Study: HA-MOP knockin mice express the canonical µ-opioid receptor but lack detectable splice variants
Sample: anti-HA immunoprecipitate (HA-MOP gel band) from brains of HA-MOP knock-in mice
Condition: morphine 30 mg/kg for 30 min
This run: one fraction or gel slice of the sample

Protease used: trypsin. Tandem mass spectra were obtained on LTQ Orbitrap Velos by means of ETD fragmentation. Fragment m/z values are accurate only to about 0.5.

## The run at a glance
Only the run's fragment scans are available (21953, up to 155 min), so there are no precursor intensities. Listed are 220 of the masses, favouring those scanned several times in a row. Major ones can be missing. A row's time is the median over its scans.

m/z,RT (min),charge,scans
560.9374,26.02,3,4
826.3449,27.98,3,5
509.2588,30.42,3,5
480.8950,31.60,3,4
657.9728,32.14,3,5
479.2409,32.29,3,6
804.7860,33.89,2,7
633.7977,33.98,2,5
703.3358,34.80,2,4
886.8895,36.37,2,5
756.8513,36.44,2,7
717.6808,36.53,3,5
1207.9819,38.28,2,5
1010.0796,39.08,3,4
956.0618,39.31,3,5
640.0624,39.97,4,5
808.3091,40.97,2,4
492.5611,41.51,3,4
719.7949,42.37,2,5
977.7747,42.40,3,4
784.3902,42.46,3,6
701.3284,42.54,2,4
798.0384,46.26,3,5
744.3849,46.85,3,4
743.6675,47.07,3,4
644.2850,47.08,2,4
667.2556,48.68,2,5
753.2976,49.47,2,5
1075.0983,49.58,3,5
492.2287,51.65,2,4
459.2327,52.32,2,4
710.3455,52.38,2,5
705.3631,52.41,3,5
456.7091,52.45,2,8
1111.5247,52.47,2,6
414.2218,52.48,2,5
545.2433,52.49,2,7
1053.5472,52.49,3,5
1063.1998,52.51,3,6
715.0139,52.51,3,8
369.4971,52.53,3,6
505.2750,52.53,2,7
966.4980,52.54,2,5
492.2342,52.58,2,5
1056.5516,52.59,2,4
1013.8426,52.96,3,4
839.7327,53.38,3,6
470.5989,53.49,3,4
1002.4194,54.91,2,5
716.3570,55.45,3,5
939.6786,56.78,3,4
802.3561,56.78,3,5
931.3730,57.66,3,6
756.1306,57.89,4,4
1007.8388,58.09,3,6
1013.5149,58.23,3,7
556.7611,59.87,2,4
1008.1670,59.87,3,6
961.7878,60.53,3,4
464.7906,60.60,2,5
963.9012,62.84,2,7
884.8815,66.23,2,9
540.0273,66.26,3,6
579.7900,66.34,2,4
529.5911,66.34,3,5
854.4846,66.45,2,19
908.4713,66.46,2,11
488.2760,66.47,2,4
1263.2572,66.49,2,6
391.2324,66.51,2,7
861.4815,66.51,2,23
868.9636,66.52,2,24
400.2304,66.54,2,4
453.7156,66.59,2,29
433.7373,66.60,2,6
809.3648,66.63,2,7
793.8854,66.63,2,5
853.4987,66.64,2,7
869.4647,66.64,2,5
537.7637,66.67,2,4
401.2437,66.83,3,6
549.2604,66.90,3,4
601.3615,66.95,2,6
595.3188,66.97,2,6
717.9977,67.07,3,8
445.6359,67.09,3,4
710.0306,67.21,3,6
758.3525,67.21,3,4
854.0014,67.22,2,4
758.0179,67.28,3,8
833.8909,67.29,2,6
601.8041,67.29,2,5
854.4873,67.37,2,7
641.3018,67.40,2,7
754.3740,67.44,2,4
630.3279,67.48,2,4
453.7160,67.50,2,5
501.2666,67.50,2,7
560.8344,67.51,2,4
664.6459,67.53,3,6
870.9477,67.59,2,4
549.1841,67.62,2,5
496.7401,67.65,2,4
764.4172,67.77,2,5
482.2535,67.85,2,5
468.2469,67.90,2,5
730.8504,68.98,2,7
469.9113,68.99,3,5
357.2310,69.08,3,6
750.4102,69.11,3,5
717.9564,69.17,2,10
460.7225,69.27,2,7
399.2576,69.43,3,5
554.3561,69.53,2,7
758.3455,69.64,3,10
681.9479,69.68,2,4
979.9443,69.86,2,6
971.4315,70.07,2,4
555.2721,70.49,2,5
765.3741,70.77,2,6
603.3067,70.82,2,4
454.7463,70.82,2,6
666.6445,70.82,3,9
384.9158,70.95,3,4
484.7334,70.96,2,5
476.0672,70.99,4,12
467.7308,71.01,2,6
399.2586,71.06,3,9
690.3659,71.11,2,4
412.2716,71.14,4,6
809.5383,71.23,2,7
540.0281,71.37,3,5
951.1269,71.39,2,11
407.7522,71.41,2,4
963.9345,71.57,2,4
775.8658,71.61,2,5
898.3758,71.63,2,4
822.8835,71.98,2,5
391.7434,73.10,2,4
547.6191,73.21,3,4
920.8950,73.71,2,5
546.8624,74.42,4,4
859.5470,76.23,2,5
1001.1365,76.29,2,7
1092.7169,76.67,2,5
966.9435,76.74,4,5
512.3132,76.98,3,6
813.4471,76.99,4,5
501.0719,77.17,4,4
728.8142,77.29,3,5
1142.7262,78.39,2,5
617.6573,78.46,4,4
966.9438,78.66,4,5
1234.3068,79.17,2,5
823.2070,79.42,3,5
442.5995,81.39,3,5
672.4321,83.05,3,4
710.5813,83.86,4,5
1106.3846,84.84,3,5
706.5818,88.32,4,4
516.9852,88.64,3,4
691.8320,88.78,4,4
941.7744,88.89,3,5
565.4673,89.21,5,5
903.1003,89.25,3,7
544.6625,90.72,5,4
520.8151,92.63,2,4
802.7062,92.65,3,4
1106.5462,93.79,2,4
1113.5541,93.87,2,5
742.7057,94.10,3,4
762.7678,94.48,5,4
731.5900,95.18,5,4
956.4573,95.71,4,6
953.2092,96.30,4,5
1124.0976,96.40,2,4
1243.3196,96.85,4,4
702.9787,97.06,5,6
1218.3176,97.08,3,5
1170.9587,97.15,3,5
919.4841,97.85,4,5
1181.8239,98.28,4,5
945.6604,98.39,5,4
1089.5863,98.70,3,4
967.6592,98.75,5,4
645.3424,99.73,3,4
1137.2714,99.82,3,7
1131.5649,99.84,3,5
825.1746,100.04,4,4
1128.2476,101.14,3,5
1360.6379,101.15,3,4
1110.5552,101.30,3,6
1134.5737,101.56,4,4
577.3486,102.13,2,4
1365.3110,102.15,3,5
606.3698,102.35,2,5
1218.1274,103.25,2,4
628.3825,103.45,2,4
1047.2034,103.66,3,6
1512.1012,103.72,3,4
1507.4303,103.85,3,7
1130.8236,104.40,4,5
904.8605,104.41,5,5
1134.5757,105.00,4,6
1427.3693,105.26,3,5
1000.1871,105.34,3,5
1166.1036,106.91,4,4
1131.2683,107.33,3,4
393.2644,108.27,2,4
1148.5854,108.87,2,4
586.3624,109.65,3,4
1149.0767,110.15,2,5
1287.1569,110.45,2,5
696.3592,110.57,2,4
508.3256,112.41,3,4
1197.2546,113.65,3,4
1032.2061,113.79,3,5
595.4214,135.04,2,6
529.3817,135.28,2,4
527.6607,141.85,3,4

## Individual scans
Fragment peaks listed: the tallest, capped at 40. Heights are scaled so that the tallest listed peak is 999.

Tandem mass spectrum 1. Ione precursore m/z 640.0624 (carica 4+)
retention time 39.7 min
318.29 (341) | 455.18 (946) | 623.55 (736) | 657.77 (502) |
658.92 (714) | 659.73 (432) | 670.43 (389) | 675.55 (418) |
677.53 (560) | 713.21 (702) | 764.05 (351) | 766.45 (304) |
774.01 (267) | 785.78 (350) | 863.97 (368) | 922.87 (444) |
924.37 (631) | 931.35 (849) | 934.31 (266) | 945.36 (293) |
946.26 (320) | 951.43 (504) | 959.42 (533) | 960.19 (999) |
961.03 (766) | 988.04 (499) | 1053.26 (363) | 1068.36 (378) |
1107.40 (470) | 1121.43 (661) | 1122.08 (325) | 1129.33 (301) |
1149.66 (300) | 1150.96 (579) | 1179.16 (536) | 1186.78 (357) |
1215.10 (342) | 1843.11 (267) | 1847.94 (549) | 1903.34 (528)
Putative peptide: NEGHEEKPLPPAQSQTQEGGPAAGK
Reliability: strong
What each peak is:
- c4, 455.18
- c11++, 623.55
- c12++, 658.92
- c6, 713.21
- z22++, 1121.43
- c22++, 1150.96
- z14++, 657.77
- z20++, 988.04
- z8, 670.43
- c3, 318.29
- c14++, 766.45
- z23++, 1149.66
- c17++, 945.36

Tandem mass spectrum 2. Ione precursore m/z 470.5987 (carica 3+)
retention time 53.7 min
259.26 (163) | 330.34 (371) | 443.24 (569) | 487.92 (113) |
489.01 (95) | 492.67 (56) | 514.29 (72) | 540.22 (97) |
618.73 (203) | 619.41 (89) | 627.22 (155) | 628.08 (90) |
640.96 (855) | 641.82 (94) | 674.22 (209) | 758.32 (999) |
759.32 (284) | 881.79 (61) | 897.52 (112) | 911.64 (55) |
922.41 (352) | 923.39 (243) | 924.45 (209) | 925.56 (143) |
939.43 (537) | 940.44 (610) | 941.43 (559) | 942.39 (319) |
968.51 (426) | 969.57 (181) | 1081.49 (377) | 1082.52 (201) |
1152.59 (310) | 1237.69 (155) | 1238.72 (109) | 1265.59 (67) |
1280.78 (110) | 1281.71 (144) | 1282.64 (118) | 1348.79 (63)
Putative peptide: SKPIPIM[Oxidation]PASPQK
Reliability: very strong
What each peak is:
- z7, 758.32
- c12++, 640.96
- z4 or c4, 443.24
- c9, 968.51
- z10, 1081.49
- c3, 330.34
- c11, 1152.59
- z2, 259.26
- c8, 897.52
- c12, 1280.78
- c5, 540.22
- z5, 514.29

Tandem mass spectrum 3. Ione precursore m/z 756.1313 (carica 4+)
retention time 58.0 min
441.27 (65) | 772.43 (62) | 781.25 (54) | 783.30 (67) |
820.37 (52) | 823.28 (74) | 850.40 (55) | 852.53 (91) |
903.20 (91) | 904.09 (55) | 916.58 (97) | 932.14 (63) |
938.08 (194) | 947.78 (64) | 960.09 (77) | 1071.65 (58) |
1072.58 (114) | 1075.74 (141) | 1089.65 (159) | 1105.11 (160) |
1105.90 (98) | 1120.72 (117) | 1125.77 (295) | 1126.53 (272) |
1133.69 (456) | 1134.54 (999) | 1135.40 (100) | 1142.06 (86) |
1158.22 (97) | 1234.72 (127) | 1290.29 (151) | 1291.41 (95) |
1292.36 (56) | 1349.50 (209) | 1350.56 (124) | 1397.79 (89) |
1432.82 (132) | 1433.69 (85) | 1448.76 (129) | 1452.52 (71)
Putative peptide: [Gln->pyro-Glu]-QTSQQPAGPPAQQRPPPQGGPPQPGPGPQR
Reliability: strong
What each peak is:
- c29++, 1432.82
- z18++, 916.58
- z17++, 852.53
- z23++, 1142.06
- z4, 441.27
- z11, 1071.65
- z8, 820.37

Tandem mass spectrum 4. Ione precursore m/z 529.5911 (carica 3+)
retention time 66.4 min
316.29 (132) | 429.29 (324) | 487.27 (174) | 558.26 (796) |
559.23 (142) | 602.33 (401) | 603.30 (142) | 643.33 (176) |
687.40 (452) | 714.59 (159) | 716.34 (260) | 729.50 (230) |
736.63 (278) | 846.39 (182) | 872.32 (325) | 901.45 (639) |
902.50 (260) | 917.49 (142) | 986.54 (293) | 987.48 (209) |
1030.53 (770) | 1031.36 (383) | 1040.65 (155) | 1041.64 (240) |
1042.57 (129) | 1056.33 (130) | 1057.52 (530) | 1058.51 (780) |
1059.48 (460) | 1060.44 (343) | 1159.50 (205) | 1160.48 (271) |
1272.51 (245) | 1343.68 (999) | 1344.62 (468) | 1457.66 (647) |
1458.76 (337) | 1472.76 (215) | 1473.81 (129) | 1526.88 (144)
Putative peptide: VQALEEANNDLENK
Reliability: very strong
What each peak is:
- c12 or z12, 1343.68
- c5, 558.26
- z9, 1030.53
- c13, 1457.66
- z8, 901.45
- c6, 687.40
- z5, 602.33
- c8, 872.32
- c4, 429.29
- c9, 986.54
- z13++, 736.63
- z6, 716.34
- z11, 1272.51
- z10, 1159.50
- z4, 487.27
- c3, 316.29

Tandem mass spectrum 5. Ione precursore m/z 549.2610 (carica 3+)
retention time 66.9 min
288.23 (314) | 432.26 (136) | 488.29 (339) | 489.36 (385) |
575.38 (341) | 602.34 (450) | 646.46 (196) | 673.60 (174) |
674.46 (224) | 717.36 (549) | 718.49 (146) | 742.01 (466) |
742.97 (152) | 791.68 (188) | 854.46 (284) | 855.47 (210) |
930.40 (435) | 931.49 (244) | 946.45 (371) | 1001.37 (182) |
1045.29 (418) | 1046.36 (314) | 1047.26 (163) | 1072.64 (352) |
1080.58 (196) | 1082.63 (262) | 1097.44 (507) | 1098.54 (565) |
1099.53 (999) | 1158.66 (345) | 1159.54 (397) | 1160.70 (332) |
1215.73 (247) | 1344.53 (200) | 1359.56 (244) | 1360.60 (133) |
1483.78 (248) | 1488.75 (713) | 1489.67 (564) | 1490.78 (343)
Putative peptide: M[Oxidation]GPLGLDHM[Oxidation]ASSIER
Reliability: very strong
What each peak is:
- c14, 1488.75
- c7, 717.36
- z14++, 742.01
- c6, 602.34
- z8, 930.40
- z9, 1045.29
- c11, 1159.54
- c5, 489.36
- c10, 1072.64
- z10, 1158.66
- z5, 575.38
- z4, 488.29
- z2, 288.23
- c8, 854.46
- z11, 1215.73
- c13, 1359.56
- z6, 646.46
- c9, 1001.37
- c4, 432.26

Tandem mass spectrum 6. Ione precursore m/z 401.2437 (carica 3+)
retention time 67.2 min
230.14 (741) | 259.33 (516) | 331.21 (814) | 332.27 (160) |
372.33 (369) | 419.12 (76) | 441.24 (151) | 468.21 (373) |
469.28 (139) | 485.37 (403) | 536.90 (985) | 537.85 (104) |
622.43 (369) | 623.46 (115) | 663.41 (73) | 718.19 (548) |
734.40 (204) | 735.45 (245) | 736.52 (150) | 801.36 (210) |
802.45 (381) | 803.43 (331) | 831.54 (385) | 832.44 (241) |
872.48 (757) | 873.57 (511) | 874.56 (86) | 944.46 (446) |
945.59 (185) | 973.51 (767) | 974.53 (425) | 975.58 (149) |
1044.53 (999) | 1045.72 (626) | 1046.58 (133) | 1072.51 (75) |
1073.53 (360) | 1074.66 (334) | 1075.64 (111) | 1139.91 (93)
Putative peptide: LQILHIHTAR
Reliability: very strong
What each peak is:
- c9, 1044.53
- z9++, 536.90
- z3, 331.21
- c8, 973.51
- c7, 872.48
- z2, 230.14
- z6, 718.19
- c2, 259.33
- z8, 944.46
- c4, 485.37
- z7, 831.54
- z4, 468.21
- c5, 622.43
- c3, 372.33
- c6, 735.45
- z9, 1072.51

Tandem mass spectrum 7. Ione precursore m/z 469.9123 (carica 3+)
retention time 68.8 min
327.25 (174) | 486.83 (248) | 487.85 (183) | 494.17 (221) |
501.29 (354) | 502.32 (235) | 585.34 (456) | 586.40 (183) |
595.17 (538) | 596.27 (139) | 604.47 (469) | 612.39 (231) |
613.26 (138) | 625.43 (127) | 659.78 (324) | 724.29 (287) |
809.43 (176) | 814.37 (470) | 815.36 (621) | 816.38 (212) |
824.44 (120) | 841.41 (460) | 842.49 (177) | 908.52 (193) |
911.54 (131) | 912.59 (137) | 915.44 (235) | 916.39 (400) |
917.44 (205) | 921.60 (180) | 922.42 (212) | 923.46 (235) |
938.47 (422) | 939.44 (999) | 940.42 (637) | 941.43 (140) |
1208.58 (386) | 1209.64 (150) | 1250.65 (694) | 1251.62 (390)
Putative peptide: ALYETELADARR
Reliability: very strong
What each peak is:
- c11, 1250.65
- c5, 595.17
- z7, 814.37
- z10++, 604.47
- z4, 501.29
- c6, 724.29
- z8, 915.44
- c4, 494.17
- c8, 908.52

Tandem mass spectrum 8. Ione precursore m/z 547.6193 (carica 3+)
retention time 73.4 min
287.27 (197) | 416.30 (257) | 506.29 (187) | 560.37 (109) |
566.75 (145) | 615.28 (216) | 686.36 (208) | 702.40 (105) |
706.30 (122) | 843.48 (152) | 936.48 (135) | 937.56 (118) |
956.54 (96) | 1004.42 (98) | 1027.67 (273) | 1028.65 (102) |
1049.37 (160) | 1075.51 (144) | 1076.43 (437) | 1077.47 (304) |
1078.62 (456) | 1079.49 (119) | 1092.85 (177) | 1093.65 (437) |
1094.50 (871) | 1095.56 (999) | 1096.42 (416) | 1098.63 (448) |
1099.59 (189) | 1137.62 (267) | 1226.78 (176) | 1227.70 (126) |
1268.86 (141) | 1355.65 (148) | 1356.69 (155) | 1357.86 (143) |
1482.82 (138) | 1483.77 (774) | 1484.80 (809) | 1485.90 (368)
Putative peptide: LIM[Oxidation]DSLHIAAQEQR
Reliability: very strong
What each peak is:
- c13, 1483.77
- c10, 1098.63
- c9, 1027.67
- z3, 416.30
- z5, 615.28
- z6, 686.36
- z2, 287.27
- c4, 506.29
- c11, 1226.78
- z9, 1049.37
- c7, 843.48
- c12, 1355.65
- z8, 936.48
- c6, 706.30
- c8, 956.54

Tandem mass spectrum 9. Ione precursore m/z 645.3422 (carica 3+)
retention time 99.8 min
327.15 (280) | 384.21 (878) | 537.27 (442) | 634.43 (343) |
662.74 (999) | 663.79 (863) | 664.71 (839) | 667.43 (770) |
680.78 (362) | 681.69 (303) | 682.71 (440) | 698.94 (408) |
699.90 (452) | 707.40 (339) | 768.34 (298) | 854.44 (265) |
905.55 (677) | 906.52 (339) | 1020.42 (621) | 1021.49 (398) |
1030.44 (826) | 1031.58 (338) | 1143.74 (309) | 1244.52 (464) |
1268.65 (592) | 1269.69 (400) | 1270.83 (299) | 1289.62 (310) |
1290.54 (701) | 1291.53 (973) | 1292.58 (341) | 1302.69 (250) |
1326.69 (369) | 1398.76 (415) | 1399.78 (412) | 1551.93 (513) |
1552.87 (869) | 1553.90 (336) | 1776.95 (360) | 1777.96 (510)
Putative peptide: DNHLLGTFDLTGIPPAPR
Reliability: very strong
What each peak is:
- c3, 384.21
- c9, 1030.44
- c6, 667.43
- z9, 905.55
- z10, 1020.42
- z12, 1268.65
- z15, 1551.93
- c11, 1244.52
- c17, 1776.95
- z6, 634.43
- c10, 1143.74
- c7, 768.34
- z3, 327.15

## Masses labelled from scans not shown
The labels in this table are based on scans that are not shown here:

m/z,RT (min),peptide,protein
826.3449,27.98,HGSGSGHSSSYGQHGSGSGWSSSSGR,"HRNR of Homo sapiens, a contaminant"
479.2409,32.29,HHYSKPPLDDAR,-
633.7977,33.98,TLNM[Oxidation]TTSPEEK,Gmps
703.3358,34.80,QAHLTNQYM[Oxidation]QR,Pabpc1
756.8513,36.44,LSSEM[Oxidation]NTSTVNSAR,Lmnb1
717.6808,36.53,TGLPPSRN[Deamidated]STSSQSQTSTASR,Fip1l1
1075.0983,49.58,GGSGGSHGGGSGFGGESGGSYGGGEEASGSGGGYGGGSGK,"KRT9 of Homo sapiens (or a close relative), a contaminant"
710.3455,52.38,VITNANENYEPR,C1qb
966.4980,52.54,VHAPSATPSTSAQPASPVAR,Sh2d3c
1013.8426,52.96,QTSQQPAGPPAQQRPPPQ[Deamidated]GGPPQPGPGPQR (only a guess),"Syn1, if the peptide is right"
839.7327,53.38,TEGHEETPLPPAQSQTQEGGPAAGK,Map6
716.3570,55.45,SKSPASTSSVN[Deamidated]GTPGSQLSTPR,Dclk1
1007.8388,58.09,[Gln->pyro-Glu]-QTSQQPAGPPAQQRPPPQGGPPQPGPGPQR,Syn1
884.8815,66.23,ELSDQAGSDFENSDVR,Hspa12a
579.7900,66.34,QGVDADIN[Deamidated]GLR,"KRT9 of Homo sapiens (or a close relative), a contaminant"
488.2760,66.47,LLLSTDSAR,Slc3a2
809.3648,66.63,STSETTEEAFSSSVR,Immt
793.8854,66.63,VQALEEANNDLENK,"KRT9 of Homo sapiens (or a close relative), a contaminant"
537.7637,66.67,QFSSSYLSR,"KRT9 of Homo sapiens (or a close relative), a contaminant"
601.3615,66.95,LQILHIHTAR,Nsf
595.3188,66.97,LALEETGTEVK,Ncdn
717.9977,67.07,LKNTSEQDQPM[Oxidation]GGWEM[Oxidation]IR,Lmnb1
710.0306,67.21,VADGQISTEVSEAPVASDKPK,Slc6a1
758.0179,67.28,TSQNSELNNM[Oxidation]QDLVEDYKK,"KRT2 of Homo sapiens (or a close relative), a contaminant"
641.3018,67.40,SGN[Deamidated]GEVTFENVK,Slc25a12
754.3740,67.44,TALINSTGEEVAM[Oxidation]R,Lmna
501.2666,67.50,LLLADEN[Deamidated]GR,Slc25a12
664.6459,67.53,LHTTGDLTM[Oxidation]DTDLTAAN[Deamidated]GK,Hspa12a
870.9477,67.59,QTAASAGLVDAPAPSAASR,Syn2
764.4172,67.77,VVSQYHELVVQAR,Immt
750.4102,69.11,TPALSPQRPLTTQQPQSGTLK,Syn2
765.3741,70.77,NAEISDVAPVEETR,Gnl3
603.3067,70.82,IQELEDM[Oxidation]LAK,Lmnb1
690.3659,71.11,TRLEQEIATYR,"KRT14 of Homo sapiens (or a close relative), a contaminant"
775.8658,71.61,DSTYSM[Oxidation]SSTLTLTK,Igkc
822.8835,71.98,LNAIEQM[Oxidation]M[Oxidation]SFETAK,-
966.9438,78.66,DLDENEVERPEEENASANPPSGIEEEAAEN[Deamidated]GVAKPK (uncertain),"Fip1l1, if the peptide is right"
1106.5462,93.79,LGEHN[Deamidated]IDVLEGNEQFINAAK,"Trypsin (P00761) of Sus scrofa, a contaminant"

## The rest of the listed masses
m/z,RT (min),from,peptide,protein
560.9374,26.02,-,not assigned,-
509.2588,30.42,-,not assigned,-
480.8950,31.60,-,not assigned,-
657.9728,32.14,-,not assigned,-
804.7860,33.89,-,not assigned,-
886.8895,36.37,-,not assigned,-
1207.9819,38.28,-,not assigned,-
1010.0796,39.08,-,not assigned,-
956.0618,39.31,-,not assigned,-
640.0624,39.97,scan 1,NEGHEEKPLPPAQSQTQEGGPAAGK,Map6
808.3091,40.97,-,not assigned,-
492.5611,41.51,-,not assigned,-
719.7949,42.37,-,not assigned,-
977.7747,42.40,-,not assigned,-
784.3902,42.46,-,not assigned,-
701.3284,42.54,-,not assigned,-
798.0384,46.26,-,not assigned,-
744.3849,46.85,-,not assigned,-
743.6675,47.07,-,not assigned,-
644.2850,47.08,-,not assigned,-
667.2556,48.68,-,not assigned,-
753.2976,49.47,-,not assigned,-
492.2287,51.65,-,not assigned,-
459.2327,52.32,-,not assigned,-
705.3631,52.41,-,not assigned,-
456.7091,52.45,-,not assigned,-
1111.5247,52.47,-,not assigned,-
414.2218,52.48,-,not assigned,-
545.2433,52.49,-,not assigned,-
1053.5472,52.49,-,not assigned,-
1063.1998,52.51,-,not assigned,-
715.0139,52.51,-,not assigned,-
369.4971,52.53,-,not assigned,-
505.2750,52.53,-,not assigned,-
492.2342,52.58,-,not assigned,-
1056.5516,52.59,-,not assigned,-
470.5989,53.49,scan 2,SKPIPIM[Oxidation]PASPQK,Dnm1l
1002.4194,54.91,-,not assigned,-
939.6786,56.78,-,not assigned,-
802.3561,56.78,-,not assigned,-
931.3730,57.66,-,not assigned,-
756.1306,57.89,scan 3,[Gln->pyro-Glu]-QTSQQPAGPPAQQRPPPQGGPPQPGPGPQR,Syn1
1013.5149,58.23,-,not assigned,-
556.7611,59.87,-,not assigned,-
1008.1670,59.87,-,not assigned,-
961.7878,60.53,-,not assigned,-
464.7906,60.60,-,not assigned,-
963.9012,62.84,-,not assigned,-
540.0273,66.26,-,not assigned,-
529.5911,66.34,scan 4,VQALEEANNDLENK,"KRT9 of Homo sapiens (or a close relative), a contaminant"
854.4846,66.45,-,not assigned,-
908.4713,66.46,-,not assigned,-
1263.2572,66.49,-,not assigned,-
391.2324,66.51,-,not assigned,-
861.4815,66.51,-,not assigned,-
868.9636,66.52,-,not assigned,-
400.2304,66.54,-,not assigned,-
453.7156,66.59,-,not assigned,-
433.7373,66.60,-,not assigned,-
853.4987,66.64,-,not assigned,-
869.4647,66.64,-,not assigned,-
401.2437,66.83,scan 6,LQILHIHTAR,Nsf
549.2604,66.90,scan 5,M[Oxidation]GPLGLDHM[Oxidation]ASSIER,Hnrnpm
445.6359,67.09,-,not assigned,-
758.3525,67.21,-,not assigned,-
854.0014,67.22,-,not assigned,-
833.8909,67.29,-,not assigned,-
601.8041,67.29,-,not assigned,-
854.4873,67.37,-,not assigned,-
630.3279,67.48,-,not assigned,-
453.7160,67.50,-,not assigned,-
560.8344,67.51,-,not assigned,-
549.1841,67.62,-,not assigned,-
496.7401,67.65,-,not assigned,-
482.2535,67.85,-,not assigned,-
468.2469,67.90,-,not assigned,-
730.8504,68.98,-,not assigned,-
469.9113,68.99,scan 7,ALYETELADARR,Lmnb1
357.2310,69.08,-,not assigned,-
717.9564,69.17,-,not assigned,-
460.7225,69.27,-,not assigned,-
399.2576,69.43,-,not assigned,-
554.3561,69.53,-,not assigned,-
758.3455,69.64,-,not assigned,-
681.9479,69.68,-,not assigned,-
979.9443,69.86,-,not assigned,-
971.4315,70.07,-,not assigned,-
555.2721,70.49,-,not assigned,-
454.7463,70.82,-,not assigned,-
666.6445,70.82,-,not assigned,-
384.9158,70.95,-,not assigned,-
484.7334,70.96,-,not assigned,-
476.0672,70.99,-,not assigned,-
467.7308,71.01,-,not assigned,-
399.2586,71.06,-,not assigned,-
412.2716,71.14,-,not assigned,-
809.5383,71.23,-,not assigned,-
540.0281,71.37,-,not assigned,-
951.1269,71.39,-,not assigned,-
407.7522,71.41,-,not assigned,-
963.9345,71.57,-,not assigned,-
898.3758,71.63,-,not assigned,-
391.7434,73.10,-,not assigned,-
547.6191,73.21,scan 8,LIM[Oxidation]DSLHIAAQEQR,Mfn2
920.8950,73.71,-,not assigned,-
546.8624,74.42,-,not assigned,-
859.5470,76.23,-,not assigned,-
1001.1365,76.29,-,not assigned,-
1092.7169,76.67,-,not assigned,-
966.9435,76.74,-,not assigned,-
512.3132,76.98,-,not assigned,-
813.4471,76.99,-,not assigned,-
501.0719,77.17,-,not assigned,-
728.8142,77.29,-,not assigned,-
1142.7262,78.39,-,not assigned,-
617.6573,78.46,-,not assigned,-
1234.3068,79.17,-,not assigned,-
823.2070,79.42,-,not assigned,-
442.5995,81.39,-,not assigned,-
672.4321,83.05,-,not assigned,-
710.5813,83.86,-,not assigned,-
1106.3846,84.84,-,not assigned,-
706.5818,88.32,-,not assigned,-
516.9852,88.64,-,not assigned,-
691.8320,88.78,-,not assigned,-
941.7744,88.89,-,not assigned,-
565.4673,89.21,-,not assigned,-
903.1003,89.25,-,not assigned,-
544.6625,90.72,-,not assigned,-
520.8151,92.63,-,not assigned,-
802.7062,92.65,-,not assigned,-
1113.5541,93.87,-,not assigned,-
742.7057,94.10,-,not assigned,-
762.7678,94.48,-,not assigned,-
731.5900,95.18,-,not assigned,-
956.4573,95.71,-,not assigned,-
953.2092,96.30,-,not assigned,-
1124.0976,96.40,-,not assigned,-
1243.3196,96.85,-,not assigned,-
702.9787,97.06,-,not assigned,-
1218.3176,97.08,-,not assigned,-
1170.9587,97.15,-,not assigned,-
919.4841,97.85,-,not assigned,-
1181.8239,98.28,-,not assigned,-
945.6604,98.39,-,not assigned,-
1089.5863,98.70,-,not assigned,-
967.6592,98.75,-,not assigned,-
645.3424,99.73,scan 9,DNHLLGTFDLTGIPPAPR,Hspa5
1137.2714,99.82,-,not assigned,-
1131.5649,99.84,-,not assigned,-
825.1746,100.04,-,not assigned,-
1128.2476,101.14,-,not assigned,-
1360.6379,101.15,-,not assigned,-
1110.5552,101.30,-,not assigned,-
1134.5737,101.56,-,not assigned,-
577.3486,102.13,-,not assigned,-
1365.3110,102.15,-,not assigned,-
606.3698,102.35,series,"probably an ethoxylated polymer, one of a series with steps of C2H4O",-
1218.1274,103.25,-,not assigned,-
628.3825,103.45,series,"probably an ethoxylated polymer, one of a series with steps of C2H4O",-
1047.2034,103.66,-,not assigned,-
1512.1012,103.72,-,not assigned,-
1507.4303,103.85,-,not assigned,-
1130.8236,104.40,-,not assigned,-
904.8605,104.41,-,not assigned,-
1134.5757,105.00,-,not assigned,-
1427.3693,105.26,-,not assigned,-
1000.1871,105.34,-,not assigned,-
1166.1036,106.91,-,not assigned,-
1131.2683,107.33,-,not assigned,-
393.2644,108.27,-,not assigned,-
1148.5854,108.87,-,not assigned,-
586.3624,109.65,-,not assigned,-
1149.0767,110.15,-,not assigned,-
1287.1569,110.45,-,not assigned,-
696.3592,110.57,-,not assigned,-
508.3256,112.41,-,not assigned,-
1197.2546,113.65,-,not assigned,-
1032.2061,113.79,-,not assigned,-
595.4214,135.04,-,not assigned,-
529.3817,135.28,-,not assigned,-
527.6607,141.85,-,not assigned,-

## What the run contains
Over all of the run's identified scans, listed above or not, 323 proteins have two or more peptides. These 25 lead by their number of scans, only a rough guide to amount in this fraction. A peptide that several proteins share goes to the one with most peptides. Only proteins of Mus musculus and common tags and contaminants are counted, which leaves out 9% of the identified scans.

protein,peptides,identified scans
"Trypsin (P00761, Sus scrofa), a common contaminant",25,265
"Lamin-B1 (Lmnb1, P14733)",51,133
"Keratin, type II cytoskeletal 1 (KRT1, P04264, Homo sapiens), a common contaminant",45,120
"Keratin, type I cytoskeletal 9 (KRT9, P35527, Homo sapiens), a common contaminant",42,115
"Heat shock cognate 71 kDa protein (Hspa8, P63017)",36,95
"Vesicle-fusing ATPase (Nsf, P46460)",43,91
"Pre-mRNA 3'-end-processing factor FIP1 (Fip1l1, Q9D824)",19,73
"Lamin-B2 (Lmnb2, P21619)",38,71
"Neurofilament light polypeptide (Nefl, P08551)",34,70
"Synapsin-1 (Syn1, O88935)",26,69
"Prelamin-A/C (Lmna, P48678)",35,68
"Electrogenic aspartate/glutamate antiporter SLC25A12, mitochondrial (Slc25a12, Q8BH59)",32,64
"Albumin (Alb, P07724)",32,60
"Keratin, type II cytoskeletal 2 epidermal (KRT2, P35908, Homo sapiens), a common contaminant",33,59
"Keratin, type I cytoskeletal 10 (KRT10, P13645, Homo sapiens), a common contaminant",31,57
"MICOS complex subunit Mic60 (Immt, Q8CAQ8)",28,56
"Heat shock 70 kDa protein 12A (Hspa12a, Q8K0U4)",26,52
"Hornerin (HRNR, Q86YZ3, Homo sapiens), a common contaminant",17,52
"Stress-70 protein, mitochondrial (Hspa9, P38647)",28,50
"Aconitate hydratase, mitochondrial (Aco2, Q99KI0)",30,48
"SH2 domain-containing protein 3C (Sh2d3c, Q9QZS8)",25,46
"V-type proton ATPase catalytic subunit A (Atp6v1a, P50516)",28,44
"Albumin (ALB, P02769, Bos taurus), a common contaminant",30,41
"Tripartite motif-containing protein 3 (Trim3, Q9R1R2)",25,41
"Dynamin-1-like protein (Dnm1l, Q8K1M6)",23,41